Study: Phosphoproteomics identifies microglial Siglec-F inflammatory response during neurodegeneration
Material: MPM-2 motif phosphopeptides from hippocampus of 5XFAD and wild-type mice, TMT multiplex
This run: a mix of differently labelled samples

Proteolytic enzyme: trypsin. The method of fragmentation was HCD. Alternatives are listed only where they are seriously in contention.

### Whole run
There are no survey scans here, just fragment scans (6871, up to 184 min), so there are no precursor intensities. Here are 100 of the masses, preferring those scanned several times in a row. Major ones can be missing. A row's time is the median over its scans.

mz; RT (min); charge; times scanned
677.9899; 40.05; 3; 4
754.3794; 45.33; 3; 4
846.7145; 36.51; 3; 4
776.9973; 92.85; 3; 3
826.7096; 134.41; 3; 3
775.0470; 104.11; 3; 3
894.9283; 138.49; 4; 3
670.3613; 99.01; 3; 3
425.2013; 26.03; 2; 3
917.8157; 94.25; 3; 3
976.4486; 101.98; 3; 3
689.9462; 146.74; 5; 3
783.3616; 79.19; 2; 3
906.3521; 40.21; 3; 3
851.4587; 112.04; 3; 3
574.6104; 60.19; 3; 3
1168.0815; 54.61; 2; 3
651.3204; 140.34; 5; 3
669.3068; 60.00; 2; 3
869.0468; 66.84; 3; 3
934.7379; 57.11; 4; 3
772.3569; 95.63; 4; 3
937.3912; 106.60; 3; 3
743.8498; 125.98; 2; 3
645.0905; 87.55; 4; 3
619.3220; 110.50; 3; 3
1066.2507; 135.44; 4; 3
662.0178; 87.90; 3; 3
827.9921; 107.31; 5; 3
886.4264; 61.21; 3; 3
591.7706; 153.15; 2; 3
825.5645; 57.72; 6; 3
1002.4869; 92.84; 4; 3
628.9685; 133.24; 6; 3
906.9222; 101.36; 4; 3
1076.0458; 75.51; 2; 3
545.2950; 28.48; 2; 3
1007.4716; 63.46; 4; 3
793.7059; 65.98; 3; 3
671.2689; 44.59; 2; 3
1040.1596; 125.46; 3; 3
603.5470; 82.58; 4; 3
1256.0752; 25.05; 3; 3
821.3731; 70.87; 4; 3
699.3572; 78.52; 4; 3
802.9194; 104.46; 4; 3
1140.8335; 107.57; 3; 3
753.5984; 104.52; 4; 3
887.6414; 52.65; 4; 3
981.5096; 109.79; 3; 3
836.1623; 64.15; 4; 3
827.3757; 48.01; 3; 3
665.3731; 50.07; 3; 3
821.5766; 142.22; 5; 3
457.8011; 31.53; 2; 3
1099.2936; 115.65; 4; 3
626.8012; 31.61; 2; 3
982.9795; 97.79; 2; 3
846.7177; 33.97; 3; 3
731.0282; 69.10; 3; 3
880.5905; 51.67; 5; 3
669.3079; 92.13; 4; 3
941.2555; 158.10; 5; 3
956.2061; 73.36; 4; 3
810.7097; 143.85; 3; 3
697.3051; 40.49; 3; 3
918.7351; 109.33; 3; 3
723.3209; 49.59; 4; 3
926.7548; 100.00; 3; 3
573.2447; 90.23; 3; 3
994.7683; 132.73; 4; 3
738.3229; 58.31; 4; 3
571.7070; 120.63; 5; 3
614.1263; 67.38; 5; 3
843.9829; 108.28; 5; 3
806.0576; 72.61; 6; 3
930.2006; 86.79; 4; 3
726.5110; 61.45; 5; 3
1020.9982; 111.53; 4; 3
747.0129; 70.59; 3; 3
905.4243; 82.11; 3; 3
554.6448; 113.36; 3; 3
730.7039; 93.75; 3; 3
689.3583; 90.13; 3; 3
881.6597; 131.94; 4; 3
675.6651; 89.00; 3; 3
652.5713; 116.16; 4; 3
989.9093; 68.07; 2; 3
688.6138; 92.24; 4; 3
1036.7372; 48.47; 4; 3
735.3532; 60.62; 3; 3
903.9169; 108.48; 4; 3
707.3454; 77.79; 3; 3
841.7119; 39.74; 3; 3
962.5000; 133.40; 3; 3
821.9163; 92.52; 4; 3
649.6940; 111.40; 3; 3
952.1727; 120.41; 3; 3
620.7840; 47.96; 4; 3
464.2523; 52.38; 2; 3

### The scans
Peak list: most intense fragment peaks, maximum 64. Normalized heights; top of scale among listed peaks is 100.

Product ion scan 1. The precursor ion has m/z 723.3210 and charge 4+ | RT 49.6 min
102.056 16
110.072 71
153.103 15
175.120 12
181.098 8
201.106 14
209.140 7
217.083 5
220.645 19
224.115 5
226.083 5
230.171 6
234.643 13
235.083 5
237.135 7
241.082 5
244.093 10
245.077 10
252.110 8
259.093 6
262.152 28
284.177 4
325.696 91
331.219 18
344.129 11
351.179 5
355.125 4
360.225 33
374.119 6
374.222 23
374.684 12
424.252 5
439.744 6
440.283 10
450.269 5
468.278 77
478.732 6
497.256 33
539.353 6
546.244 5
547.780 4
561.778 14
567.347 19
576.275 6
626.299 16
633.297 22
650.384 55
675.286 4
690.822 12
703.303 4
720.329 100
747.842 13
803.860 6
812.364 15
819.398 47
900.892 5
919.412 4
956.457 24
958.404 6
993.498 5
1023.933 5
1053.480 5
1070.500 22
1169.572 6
Peak labels: y1 +R = 175.120; y2 +S = 262.152; y5 +GQE = 576.275; y6 +G = 633.297; y7 +S = 720.329; y8 +V = 819.398; y9 +H = 956.457; y9++ = 478.732; y10 +N = 1070.500; y11 +V = 1169.572; b1 +(+229.16)-T = 331.219; b2 +H = 468.278; b2++ = 234.643; b3 +V = 567.347; b3++ = 284.177; b4++ +T(+79.97) = 374.684; b7++ +PMD = 546.244; b9++ +EE = 675.286; y7-NH3 = 703.303; y10-NH3 = 1053.480; b2-H2O = 450.269; b4-H3PO4 = 650.384; b4-H3PO4++ = 325.696; b5-H3PO4++ = 374.222; b6-H3PO4++ = 439.744; b7-H3PO4 = 993.498; b7-H3PO4++ = 497.256; b8-H3PO4++ = 561.778; b9-H3PO4++ = 626.299; b10-H3PO4++ = 690.822; b11-H3PO4++ = 747.842; b12-H3PO4++ = 812.364; a2 = 440.283; a3 = 539.353; int HV-CO = 209.140; int ES = 217.083; int NH-CO = 224.115; int EN-H2O = 226.083; int HV = 237.135; int EE-H2O = 241.082; int EN = 244.093; int DE = 245.077; int NH = 252.110; int EE = 259.093; int PMD = 344.129; int VNH = 351.179; int DEE = 374.119; immonium E = 102.056; immonium H = 110.072; intact tag = 230.171
Sequence: (+229.16)-THVT(+79.97)PMDEEENEVNHVSGGQESR [0.99]

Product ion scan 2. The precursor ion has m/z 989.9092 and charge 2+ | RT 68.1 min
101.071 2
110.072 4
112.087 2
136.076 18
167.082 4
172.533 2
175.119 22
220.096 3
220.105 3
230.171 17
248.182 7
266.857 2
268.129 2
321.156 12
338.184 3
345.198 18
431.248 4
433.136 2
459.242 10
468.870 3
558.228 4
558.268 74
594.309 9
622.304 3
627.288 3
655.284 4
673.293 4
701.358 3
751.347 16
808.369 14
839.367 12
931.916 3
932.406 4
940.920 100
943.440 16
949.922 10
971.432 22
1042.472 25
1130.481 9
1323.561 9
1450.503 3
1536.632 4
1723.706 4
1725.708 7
Peak labels: y1 +R = 175.119; y2 +Y = 338.184; y4 +GY = 558.268; y5 +D = 673.293; b1 +(+229.16)-D = 345.198; b2 +N = 459.242; b3 +Y = 622.304; b4 +E = 751.347; b5 +G = 808.369; b6 +Y = 971.432; b7 +A = 1042.472; y2-NH3 = 321.156; y5-H2O = 655.284; y7-H3PO4 = 839.367; y13-H3PO4 = 1536.632; b10-H3PO4 = 1323.561; a2 = 431.248; a3 = 594.309; a6 = 943.440; precursor-H3PO4++ = 940.920; immonium R-NH3 = 112.087; immonium Y = 136.076; intact tag = 230.171
Sequence: (+229.16)-DNYEGYAPS(+79.97)DGYYR [0.99]

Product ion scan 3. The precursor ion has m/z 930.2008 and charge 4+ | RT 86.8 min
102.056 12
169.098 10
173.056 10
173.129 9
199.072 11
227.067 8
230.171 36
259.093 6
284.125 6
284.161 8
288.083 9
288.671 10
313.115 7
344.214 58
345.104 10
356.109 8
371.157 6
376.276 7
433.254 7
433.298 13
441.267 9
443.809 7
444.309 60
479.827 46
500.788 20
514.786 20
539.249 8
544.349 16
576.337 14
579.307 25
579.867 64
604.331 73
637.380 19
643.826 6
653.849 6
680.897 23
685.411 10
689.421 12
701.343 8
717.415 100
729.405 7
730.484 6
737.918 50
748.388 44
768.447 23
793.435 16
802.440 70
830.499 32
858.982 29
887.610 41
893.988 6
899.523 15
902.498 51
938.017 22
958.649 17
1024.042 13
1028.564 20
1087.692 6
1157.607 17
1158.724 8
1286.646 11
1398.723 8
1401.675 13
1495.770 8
Peak labels: y1 +K(+229.16) = 376.276; y2 +G = 433.298; y4 +PK(+229.16) = 887.610; y4++ = 444.309; y5 +A = 958.649; y5++ = 479.827; y6 +E = 1087.692; y6++ = 544.349; y7 +A = 1158.724; y7++ = 579.867; y8++ +D = 637.380; y9++ +S = 680.897; y10++ +N = 737.918; y11++ +E = 802.440; y12++ +I = 858.982; y13++ +S = 902.498; y14++ +A = 938.017; y16++ +GD = 1024.042; b1 +(+229.16)-N = 344.214; b2 +P = 441.267; b3 +Y = 604.331; b4 +L = 717.415; b5 +L = 830.499; y10-NH3++ = 729.405; y11-H2O++ = 793.435; y13-NH3++ = 893.988; b6-H3PO4 = 899.523; b7-H3PO4 = 1028.564; b8-H3PO4 = 1157.607; b9-H3PO4 = 1286.646; b10-H3PO4 = 1401.675; a3 = 576.337; a4 = 689.421; int AP = 169.098; int DG = 173.056; int EE = 259.093; int DGD = 288.083; int DGDG = 345.104; immonium E = 102.056; intact tag = 230.171
Sequence: (+229.16)-NPYLLS(+79.97)EEEDGDGDASIENSDAEAPK(+229.16)GK(+229.16) [0.99]

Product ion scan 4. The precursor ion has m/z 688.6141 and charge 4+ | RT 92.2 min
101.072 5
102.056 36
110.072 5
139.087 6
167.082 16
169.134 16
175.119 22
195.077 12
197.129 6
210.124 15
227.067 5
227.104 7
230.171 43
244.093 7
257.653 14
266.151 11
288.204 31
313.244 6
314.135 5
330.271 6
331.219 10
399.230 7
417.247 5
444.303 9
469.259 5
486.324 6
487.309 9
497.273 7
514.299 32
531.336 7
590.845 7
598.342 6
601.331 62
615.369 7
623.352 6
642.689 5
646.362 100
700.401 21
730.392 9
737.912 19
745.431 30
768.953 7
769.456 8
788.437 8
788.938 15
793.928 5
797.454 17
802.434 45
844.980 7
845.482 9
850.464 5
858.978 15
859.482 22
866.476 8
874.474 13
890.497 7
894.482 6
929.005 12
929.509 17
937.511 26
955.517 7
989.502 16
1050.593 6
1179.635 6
Peak labels: y1 +R = 175.119; y2 +L = 288.204; y3 +E = 417.247; y4 +P = 514.299; y4++ = 257.653; y5 +S = 601.331; y6 +V = 700.401; y7 +P = 797.454; y7++ = 399.230; b1 +(+229.16)-T = 331.219; b2 +L = 444.303; b3 +S = 531.336; b4 +D = 646.362; b5 +V = 745.431; b6 +E = 874.474; b7 +D = 989.502; b9++ +QK(+229.16) = 737.912; b10++ +E = 802.434; b11++ +L = 858.978; y4-NH3 = 497.273; y8-H3PO4 = 866.476; y9-H3PO4 = 937.511; y9-H3PO4++ = 469.259; y10-H3PO4 = 1050.593; y11-H3PO4 = 1179.635; y12-H3PO4++ = 768.953; y14-H3PO4++ = 890.497; b10-NH3++ = 793.928; b11-NH3++ = 850.464; b13-H3PO4++ = 929.005; int PV-CO = 169.134; int PV = 197.129; int PE = 227.104; int DQ = 244.093; int SPE = 314.135; int QK(+229.16) = 486.324; int K(+229.16)E = 487.309; int QK(+229.16)E = 615.369; int EDQK(+229.16) = 730.392; immonium Q = 101.072; immonium E = 102.056; intact tag = 230.171; y12-H3PO4++ isotope = 769.456; b11++ isotope = 859.482; b13-H3PO4++ isotope = 929.509
Sequence: (+229.16)-TLSDVEDQK(+229.16)ELAS(+79.97)PVSPELR [0.99]

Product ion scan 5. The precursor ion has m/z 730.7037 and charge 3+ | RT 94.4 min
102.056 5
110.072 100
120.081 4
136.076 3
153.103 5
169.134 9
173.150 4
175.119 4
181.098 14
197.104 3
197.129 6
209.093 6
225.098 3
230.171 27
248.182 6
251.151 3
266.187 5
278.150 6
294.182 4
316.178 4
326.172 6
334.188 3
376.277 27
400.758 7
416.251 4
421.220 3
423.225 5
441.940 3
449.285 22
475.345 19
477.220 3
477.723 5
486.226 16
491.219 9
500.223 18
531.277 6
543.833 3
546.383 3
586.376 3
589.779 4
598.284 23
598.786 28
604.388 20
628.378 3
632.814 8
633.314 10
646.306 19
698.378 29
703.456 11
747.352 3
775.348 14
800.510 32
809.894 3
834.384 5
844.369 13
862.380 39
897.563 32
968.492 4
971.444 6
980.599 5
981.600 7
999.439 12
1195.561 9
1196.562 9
Peak labels: y1 +K(+229.16) = 376.277; y2 +V = 475.345; y3 +E = 604.388; y4 +V = 703.456; y5 +P = 800.510; y5++ = 400.758; y6 +P = 897.563; y6++ = 449.285; b1 +(+229.16)-W = 416.251; b2 +D = 531.277; b3 +D = 646.306; b4 +E = 775.348; b5 +S = 862.380; b6 +H = 999.439; b6++ = 500.223; y3-H2O = 586.376; y3-NH3++ = 294.182; y7-H3PO4 = 980.599; b5-H2O = 844.369; b6-H2O++ = 491.219; b8-H3PO4 = 1195.561; b8-H3PO4++ = 598.284; a4 = 747.352; a5 = 834.384; a6 = 971.444; int PV-CO = 169.134; int SH-CO = 197.104; int PV = 197.129; int SH = 225.098; int HI = 251.151; int PVE = 326.172; int PPVE = 423.225; immonium E = 102.056; immonium H = 110.072; intact tag = 230.171; b8-H3PO4++ isotope = 598.786; b8-H3PO4 isotope = 1196.562
Sequence: (+229.16)-WDDESHIT(+79.97)PPVEVK(+229.16) [0.99]

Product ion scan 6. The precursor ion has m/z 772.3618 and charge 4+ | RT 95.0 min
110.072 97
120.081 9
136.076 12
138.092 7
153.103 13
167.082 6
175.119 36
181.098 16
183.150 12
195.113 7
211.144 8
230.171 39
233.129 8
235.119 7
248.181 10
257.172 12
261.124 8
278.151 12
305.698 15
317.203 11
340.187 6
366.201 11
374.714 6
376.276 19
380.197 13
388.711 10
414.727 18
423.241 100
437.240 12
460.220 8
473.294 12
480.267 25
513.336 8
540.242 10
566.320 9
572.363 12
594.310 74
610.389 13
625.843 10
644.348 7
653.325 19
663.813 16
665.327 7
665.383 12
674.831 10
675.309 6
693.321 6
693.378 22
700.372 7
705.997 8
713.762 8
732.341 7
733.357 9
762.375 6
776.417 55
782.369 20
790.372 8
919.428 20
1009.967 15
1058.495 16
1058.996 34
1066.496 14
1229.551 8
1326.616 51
Peak labels: y1 +R = 175.119; y4 +YSD = 540.242; y5 +I = 653.325; y6 +E = 782.369; y7 +H = 919.428; y7++ = 460.220; y8 +F = 1066.496; y9 +Y = 1229.551; y10 +P = 1326.616; y10++ = 663.813; y11++ +H = 732.341; y16++ = 1009.967; y17++ +P = 1058.495; y17+++ = 705.997; b1 +(+229.16)-S = 317.203; b2 +Y = 480.267; b3 +N = 594.310; b4 +V = 693.378; b5-H3PO4 = 776.417; a3 = 566.320; a4 = 665.383; int PI-CO = 183.150; int PP = 195.113; int PI = 211.144; int PY-CO = 233.129; int HP = 235.119; int PY = 261.124; int PIE = 340.187; int PPIE = 437.240; int PIEESH = 693.321; immonium H = 110.072; immonium F = 120.081; immonium Y = 136.076; intact tag = 230.171; y17++ isotope = 1058.996
Sequence: (+229.16)-SYNVT(+79.97)PPPIEESHPYFHEIYSDR [0.99]

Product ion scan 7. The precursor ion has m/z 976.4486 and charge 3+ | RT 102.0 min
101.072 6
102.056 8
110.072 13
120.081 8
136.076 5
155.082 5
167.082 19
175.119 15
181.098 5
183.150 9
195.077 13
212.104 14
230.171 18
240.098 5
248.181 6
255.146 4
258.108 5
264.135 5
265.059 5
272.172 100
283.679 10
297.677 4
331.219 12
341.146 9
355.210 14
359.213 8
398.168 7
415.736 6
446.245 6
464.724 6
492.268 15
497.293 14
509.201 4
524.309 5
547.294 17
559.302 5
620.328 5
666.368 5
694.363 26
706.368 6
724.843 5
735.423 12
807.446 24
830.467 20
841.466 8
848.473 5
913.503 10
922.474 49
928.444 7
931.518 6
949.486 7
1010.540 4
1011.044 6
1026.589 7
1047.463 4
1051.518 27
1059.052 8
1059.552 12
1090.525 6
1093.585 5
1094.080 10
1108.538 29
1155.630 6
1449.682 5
Peak labels: y1 +R = 175.119; y2 +P = 272.172; y7 = 928.444; y7++ = 464.724; b1 +(+229.16)-E = 359.213; b2 +S = 446.245; b3 +T = 547.294; b4 +F = 694.363; b5 +L = 807.446; b6 +D = 922.474; b7 +E = 1051.518; b8 +G = 1108.538; y2-NH3 = 255.146; y3-H3PO4 = 355.210; y4-H3PO4 = 492.268; y5-H3PO4 = 620.328; y7-H3PO4 = 830.467; y7-H3PO4++ = 415.736; b8-H2O = 1090.525; a1 = 331.219; a4 = 666.368; int GP = 155.082; int PN = 212.104; int EQ-H2O = 240.098; int EQ = 258.108; int PNE = 341.146; int EGPN = 398.168; immonium Q = 101.072; immonium E = 102.056; immonium H = 110.072; immonium F = 120.081; intact tag = 230.171
Sequence: (+229.16)-ESTFLDEGPNEQEIT(+79.97)PLQHT(+79.97)PR [0.99]

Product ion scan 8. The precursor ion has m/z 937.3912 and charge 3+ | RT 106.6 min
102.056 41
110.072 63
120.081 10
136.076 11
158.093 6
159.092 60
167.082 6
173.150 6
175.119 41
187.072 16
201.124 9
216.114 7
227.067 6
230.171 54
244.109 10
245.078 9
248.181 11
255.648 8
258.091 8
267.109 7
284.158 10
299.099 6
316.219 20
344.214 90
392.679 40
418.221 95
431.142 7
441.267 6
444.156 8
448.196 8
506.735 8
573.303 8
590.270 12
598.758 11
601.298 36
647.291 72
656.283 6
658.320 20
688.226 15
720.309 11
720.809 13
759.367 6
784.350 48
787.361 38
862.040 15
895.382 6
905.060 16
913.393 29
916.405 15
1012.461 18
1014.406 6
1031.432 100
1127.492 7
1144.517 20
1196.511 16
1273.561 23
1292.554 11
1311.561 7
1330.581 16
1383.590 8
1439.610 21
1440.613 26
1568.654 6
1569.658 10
Peak labels: y1 +R = 175.119; y3 +GW = 418.221; y5 +GD = 590.270; y6 +G = 647.291; y7 +H = 784.350; y7++ = 392.679; y8 +E = 913.393; y9 +V = 1012.461; y9++ = 506.735; y10 +D = 1127.492; b1 +(+229.16)-N = 344.214; b2 +P = 441.267; b3 +C(+57.02) = 601.298; b4 +G = 658.320; b5 +E = 787.361; b6 +E = 916.405; b7 +D = 1031.432; b8 +L = 1144.517; b9 +E = 1273.561; b10 +G = 1330.581; y1-NH3 = 158.093; y8-H2O = 895.382; y8-H2O++ = 448.196; y11-H3PO4 = 1196.511; y11-H3PO4++ = 598.758; y13-H3PO4 = 1439.610; y13-H3PO4++ = 720.309; y14-H3PO4 = 1568.654; b7-NH3 = 1014.406; a1 = 316.219; a3 = 573.303; a5 = 759.367; int GE = 187.072; int GW-CO = 216.114; int ED-H2O = 227.067; int GW = 244.109; int ED = 245.078; int PC(+57.02) = 258.091; int EH = 267.109; int GEED = 431.142; int PC(+57.02)GE = 444.156; int PC(+57.02)GEED = 688.226; immonium E = 102.056; immonium H = 110.072; immonium W = 159.092; intact tag = 230.171; y13-H3PO4++ isotope = 720.809; y13-H3PO4 isotope = 1440.613; y14-H3PO4 isotope = 1569.658
Sequence: (+229.16)-NPC(+57.02)GEEDLEGWS(+79.97)DVEHGGDGWR [0.99]

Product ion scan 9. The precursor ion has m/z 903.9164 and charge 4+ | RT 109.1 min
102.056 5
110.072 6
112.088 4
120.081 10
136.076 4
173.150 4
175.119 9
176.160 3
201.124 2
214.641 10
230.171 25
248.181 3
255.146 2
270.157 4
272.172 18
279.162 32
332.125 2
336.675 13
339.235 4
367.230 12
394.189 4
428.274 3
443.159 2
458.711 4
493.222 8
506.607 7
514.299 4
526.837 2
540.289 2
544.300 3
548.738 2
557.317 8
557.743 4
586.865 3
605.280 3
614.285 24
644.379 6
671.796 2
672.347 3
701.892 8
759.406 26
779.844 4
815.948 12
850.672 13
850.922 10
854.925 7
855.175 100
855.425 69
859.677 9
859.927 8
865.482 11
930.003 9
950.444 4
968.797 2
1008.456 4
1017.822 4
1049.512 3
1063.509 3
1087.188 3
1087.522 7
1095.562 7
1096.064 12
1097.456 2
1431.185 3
Peak labels: y1 +R = 175.119; y2 +P = 272.172; y3 +R = 428.274; y3++ = 214.641; y4 +E = 557.317; y4++ = 279.162; y5 +D = 672.347; y5++ = 336.675; y6++ +D = 394.189; y7++ +E = 458.711; b1 +(+229.16)-H = 367.230; b2 +F = 514.299; b6++ = 586.865; b7++ +D = 644.379; b8++ +D = 701.892; b9++ +D = 759.406; b9+++ = 506.607; b10++ +L = 815.948; b10+++ = 544.300; b11++ +V = 865.482; b12++ +E = 930.003; y2-NH3 = 255.146; y4-NH3 = 540.289; y4-H2O++ = 270.157; y8-H3PO4++ = 493.222; y9-H3PO4++ = 557.743; y10-H3PO4++ = 614.285; y11-H3PO4++ = 671.796; b15-H3PO4++ = 1095.562; a1 = 339.235; immonium E = 102.056; immonium H = 110.072; immonium R-NH3 = 112.088; immonium F = 120.081; intact tag = 230.171; b15-H3PO4++ isotope = 1096.064
Sequence: (+229.16)-HFSTLK(+229.16)DDDLVEFS(+79.97)DLES(+79.97)EDDERPR [0.99]

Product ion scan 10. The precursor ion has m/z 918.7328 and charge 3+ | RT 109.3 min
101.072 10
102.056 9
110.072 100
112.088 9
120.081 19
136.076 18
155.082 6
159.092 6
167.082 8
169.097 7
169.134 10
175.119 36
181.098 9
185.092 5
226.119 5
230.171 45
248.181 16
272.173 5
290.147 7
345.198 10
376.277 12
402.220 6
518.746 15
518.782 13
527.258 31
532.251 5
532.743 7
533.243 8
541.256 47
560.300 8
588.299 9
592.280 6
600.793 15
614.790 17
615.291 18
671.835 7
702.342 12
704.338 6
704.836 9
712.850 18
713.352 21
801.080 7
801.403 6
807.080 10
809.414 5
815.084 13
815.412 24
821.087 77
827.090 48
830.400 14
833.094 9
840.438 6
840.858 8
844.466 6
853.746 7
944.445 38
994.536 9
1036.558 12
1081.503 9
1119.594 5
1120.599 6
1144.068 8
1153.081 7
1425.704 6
Peak labels: y1 +R = 175.119; y2 +D = 290.147; b1 +(+229.16)-D = 345.198; b2 +G = 402.220; b3 +W = 588.299; b4 +N = 702.342; b5 +Q = 830.400; b6 +N = 944.445; b7 +H = 1081.503; b7++ = 541.256; b8++ +F = 614.790; b7-H2O++ = 532.251; b7-NH3++ = 532.743; b10-H3PO4++ = 712.850; a3 = 560.300; immonium Q = 101.072; immonium E = 102.056; immonium H = 110.072; immonium R-NH3 = 112.088; immonium F = 120.081; immonium W = 159.092; intact tag = 230.171; b7-NH3++ isotope = 533.243; b8++ isotope = 615.291; b10-H3PO4++ isotope = 713.352
Sequence: (+229.16)-DGWNQNHFIT(+79.97)PVS(+79.97)T(+79.97)LERDR [0.95]

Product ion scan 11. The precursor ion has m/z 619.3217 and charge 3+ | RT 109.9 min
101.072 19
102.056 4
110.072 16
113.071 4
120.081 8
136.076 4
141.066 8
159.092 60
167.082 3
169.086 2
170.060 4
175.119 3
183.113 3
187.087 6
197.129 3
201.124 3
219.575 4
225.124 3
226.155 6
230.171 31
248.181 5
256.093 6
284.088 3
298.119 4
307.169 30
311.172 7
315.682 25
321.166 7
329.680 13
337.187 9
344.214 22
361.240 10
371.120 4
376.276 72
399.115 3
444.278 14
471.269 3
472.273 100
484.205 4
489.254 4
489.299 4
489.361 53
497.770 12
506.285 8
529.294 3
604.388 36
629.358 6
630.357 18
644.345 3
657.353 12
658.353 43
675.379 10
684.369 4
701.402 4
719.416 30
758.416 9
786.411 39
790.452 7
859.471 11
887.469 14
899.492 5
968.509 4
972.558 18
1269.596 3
Peak labels: y1 +K(+229.16) = 376.276; y2 +L = 489.361; y3 +D = 604.388; y4 +D = 719.416; y5 +A = 790.452; b1 +(+229.16)-N = 344.214; b2 +Q = 472.273; b3 +W = 658.353; b4 +Q = 786.411; b5 +L = 899.492; y4-H2O = 701.402; y6-H3PO4 = 859.471; y7-H3PO4 = 972.558; b6-H3PO4 = 968.509; a2 = 444.278; a3 = 630.357; a4 = 758.416; immonium Q = 101.072; immonium W = 159.092; intact tag = 230.171
Sequence: (+229.16)-NQWQLS(+79.97)ADDLK(+229.16) [0.99]

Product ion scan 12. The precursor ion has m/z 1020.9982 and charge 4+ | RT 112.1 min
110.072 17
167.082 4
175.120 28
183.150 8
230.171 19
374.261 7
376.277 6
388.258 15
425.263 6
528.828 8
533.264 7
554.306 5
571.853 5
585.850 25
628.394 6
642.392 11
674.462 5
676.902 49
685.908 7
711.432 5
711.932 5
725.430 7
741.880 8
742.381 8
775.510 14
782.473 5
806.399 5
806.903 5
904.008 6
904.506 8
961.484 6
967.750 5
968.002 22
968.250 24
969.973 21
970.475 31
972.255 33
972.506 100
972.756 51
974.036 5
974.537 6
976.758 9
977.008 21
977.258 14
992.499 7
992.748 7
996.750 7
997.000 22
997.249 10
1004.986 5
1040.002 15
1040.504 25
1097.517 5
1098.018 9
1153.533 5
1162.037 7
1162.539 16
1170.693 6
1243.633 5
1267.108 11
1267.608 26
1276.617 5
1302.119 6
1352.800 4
Peak labels: y1 +R = 175.120; y3 +LH = 425.263; y4 +E = 554.306; y12++ = 741.880; y13++ +E = 806.399; y16++ +PTE = 969.973; b2 +(+229.16)-SK(+229.16) = 674.462; b3 +T = 775.510; b3++ = 388.258; b6++ +PPS = 528.828; b7 +N = 1170.693; b7++ = 585.850; b8++ +L = 642.392; y18-H3PO4++ = 1040.002; y19-H3PO4++ = 1097.517; y22-H3PO4++ = 1267.108; b9-H3PO4 = 1352.800; b9-H3PO4++ = 676.902; b10-H3PO4++ = 725.430; b13-H3PO4++ = 904.008; b17-NH3++ = 1162.539; immonium H = 110.072; intact tag = 230.171; y12++ isotope = 742.381; y13++ isotope = 806.903; b13-H3PO4++ isotope = 904.506; y16++ isotope = 970.475; y18-H3PO4++ isotope = 1040.504; y19-H3PO4++ isotope = 1098.018; y22-H3PO4++ isotope = 1267.608
Sequence: (+229.16)-SK(+229.16)TPPSNLS(+79.97)PIEDAS(+79.97)PTEELRQAAEMEELHR [0.98]

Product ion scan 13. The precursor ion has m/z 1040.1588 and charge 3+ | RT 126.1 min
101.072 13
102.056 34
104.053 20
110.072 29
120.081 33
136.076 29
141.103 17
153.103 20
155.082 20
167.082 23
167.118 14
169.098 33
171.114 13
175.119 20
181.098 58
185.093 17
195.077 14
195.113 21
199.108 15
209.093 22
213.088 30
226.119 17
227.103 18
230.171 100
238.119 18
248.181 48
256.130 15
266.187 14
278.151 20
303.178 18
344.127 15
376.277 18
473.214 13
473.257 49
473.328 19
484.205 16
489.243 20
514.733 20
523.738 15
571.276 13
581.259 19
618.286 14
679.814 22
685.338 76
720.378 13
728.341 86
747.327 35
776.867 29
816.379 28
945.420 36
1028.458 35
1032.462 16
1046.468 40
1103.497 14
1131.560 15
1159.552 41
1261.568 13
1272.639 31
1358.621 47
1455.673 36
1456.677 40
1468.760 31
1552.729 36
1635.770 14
Peak labels: y1 +R = 175.119; y3 +AG = 303.178; y5 +GE = 489.243; y6 +E = 618.286; y7 +E = 747.327; y10 +GLD = 1032.462; y11 +A = 1103.497; y13 +GT = 1261.568; y14 +P = 1358.621; y14++ = 679.814; y15 +P = 1455.673; y15++ = 728.341; y16 +P = 1552.729; y16++ = 776.867; b3 +(+229.16)-GGE = 473.257; b5 +PD = 685.338; b6 +M = 816.379; b7 +E = 945.420; b8 +T = 1046.468; b9 +L = 1159.552; b10 +I = 1272.639; y17-H3PO4 = 1635.770; b8-H2O = 1028.458; b12-H3PO4 = 1468.760; a9 = 1131.560; int PG = 155.082; int PP-CO = 167.118; int GL = 171.114; int PD-CO = 185.093; int PP = 195.113; int EP-CO = 199.108; int EP-H2O = 209.093; int PD = 213.088; int EP = 227.103; int PGT-H2O = 238.119; int PGT = 256.130; int PDM = 344.127; immonium E = 102.056; immonium M = 104.053; intact tag = 230.171; y15 isotope = 1456.677
Sequence: (+229.16)-GGEPDMETLILT(+79.97)PPPGTAGLDEEGEAGR [0.99]

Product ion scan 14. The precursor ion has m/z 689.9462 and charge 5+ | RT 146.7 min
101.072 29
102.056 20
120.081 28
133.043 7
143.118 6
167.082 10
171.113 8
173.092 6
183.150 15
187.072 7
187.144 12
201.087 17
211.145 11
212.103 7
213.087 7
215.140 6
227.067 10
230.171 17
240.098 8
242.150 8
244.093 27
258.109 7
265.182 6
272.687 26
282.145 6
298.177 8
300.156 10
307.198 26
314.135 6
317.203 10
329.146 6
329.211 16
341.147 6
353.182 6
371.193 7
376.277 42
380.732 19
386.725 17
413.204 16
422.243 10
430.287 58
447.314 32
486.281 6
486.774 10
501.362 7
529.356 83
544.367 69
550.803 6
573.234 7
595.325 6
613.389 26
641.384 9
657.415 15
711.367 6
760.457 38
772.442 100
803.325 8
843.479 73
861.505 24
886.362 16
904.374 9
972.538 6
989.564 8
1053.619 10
Peak labels: y1 +K(+229.16) = 376.277; y2 +A = 447.314; y3 +P = 544.367; y3++ = 272.687; y4 +S(+79.97) = 711.367; b1 +(+229.16)-S = 317.203; b2 +L = 430.287; b3 +V = 529.356; b4 +Q = 657.415; b5 +D = 772.442; b6 +A = 843.479; b8 +PL = 1053.619; y4-H3PO4 = 613.389; y4-H3PO4++ = 307.198; y5-H3PO4 = 760.457; y5-H3PO4++ = 380.732; y6-H3PO4 = 861.505; y7-H3PO4 = 989.564; y9-H3PO4++ = 595.325; a3 = 501.362; int GL-CO = 143.118; int GL = 171.113; int AE-CO = 173.092; int PL-CO = 183.150; int DA = 187.072; int TI-CO = 187.144; int AE = 201.087; int PL = 211.145; int TI = 215.140; int EQ-H2O = 240.098; int GLA = 242.150; int QD = 244.093; int EQ = 258.109; int IEG-H2O = 282.145; int PLS = 298.177; int IEG = 300.156; int AEQ = 329.146; int EGLA = 371.193; int PLSD = 413.204; int PLSDC(+57.02) = 573.234; immonium Q = 101.072; immonium E = 102.056; immonium F = 120.081; immonium C(cam) = 133.043; intact tag = 230.171
Sequence: (+229.16)-SLVQDAPLSDC(+57.02)TETIEGLAEQTFS(+79.97)PAK(+229.16) [0.99]

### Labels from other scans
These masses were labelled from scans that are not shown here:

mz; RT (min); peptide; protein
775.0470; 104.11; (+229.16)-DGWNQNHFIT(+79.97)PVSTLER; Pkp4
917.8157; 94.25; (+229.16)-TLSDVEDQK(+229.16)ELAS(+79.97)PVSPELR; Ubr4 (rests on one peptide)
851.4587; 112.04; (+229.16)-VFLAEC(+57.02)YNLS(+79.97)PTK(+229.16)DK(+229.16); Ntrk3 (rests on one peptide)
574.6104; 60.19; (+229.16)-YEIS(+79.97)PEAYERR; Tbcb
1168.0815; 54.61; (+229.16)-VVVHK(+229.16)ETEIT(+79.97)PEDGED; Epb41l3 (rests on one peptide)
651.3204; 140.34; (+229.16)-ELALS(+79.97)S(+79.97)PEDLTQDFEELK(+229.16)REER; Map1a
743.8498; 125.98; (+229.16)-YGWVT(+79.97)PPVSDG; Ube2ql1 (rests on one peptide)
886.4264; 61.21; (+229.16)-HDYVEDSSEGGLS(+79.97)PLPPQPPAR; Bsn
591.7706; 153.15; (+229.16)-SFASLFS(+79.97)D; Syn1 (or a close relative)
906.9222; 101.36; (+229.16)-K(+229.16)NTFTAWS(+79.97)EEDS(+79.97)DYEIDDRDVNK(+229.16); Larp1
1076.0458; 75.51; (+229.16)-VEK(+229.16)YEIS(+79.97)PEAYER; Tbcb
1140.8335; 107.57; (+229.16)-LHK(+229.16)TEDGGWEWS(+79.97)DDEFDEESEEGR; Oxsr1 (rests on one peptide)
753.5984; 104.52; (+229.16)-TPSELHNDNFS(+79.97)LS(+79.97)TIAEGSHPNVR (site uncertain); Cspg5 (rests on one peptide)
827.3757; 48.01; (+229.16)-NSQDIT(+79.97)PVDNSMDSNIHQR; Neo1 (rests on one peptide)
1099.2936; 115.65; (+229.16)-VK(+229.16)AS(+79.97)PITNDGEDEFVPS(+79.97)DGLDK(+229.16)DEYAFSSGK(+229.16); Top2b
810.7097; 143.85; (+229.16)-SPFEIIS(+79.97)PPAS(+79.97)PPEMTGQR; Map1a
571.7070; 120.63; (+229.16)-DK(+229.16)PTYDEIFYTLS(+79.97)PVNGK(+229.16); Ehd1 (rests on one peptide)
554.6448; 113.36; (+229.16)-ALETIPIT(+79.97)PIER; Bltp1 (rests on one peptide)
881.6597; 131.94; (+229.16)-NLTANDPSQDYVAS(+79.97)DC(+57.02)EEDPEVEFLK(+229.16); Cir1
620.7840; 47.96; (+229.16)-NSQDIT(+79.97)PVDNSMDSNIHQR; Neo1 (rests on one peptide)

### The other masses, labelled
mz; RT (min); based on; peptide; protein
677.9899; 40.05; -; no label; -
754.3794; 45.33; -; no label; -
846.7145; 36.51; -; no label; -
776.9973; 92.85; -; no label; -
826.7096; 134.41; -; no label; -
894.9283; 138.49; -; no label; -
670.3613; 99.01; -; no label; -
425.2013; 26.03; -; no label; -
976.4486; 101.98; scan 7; (+229.16)-ESTFLDEGPNEQEIT(+79.97)PLQHT(+79.97)PR; Map1a
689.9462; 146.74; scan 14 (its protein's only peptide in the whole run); (+229.16)-SLVQDAPLSDC(+57.02)TETIEGLAEQTFS(+79.97)PAK(+229.16); Add1 (rests on one peptide)
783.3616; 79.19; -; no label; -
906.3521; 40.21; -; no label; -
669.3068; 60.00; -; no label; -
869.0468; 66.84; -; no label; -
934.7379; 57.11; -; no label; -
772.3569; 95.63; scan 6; (+229.16)-SYNVT(+79.97)PPPIEESHPYFHEIYSDR; Bpgm
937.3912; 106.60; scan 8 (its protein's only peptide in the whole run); (+229.16)-NPC(+57.02)GEEDLEGWS(+79.97)DVEHGGDGWR; Fbxo2 (rests on one peptide)
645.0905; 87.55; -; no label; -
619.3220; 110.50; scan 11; (+229.16)-NQWQLS(+79.97)ADDLK(+229.16); Cnp
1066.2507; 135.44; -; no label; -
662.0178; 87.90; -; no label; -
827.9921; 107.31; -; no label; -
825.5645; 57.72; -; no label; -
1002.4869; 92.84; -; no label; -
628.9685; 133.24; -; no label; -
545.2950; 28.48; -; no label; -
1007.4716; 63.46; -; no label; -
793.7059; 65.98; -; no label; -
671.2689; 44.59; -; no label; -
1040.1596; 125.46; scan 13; (+229.16)-GGEPDMETLILT(+79.97)PPPGTAGLDEEGEAGR; Ajm1
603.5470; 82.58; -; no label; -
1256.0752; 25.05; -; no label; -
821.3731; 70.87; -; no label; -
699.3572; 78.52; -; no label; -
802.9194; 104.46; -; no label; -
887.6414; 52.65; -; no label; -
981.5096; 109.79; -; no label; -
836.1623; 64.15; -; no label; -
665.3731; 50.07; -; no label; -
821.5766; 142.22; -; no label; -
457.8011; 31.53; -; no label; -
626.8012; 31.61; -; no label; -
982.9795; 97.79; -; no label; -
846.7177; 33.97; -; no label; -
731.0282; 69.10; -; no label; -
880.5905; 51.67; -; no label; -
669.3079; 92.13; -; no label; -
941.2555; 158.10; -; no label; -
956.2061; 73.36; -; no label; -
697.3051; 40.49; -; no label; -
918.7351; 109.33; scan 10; (+229.16)-DGWNQNHFIT(+79.97)PVS(+79.97)T(+79.97)LERDR; Pkp4
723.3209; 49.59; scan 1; (+229.16)-THVT(+79.97)PMDEEENEVNHVSGGQESR; Wdr48
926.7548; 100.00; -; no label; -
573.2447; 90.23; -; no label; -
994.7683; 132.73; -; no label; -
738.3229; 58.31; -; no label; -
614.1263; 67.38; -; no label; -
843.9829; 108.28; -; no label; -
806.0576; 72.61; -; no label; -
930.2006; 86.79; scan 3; (+229.16)-NPYLLS(+79.97)EEEDGDGDASIENSDAEAPK(+229.16)GK(+229.16); Nemf
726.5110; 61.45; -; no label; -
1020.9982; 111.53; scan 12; (+229.16)-SK(+229.16)TPPSNLS(+79.97)PIEDAS(+79.97)PTEELRQAAEMEELHR; Bsn
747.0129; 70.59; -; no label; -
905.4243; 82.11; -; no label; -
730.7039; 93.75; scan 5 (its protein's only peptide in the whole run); (+229.16)-WDDESHIT(+79.97)PPVEVK(+229.16); Znf638 (rests on one peptide)
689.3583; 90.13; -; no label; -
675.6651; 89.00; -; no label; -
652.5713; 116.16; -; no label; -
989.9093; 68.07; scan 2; (+229.16)-DNYEGYAPS(+79.97)DGYYR; Sv2b
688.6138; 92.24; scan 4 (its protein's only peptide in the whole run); (+229.16)-TLSDVEDQK(+229.16)ELAS(+79.97)PVSPELR; Ubr4 (rests on one peptide)
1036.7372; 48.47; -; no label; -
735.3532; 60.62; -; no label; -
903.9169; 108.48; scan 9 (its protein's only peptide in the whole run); (+229.16)-HFSTLK(+229.16)DDDLVEFS(+79.97)DLES(+79.97)EDDERPR; Chd8 (rests on one peptide)
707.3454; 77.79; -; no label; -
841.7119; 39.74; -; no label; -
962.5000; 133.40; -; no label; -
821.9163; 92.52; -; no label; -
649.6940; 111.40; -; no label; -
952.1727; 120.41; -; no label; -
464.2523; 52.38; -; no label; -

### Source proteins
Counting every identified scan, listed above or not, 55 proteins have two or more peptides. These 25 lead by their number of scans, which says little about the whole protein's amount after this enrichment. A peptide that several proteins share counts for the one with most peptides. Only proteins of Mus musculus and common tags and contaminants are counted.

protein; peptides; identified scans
Microtubule-associated protein 1A (Map1a, Q9QYR6); 9; 233
Myosin-10 (Myh10, Q61879); 4; 149
Protein bassoon (Bsn, O88737); 10; 145
Ankyrin-2 (Ank2, Q8C8R3); 5; 143
Microtubule-associated protein 1B (Map1b, P14873); 8; 98
Membrane-associated progesterone receptor component 1 (Pgrmc1, O55022); 3; 74
Membrane-associated progesterone receptor component 2 (Pgrmc2, Q80UU9); 2; 72
Protein piccolo (Pclo, Q9QYX7); 7; 63
Isoform 2 of Chondroitin sulfate proteoglycan 5 (Cspg5, Q71M36-2); 2; 49
Plakophilin-4 (Pkp4, Q68FH0); 3; 47
2',3'-cyclic-nucleotide 3'-phosphodiesterase (Cnp, P16330); 4; 39
Tubulin-folding cofactor B (Tbcb, Q9D1E6); 5; 37
Neural cell adhesion molecule 1 (Ncam1, P13595) (or a close relative); 3; 30
Sodium-dependent neutral amino acid transporter SLC6A17 (Slc6a17, Q8BJI1); 3; 30
Transcription intermediary factor 1-alpha (Trim24, Q64127); 2; 30
STE20/SPS1-related proline-alanine-rich protein kinase (Stk39, Q9Z1W9); 2; 27
3',5'-cyclic-AMP phosphodiesterase 4D (Pde4d, Q01063); 2; 25
Protein kinase C gamma type (Prkcg, P63318); 3; 23
Lamin-B2 (Lmnb2, P21619); 2; 23
DNA topoisomerase 2-beta (Top2b, Q64511); 2; 22
Apical junction component 1 homolog (Ajm1, A2AJA9); 2; 19
Corepressor interacting with RBPJ 1 (Cir1, Q9DA19); 2; 19
Ribosome quality control complex subunit NEMF (Nemf, Q8CCP0); 2; 18
ADP-ribosylation factor GTPase-activating protein 1 (Arfgap1, Q9EPJ9); 3; 17
Proton myo-inositol cotransporter (Slc2a13, Q3UHK1); 2; 16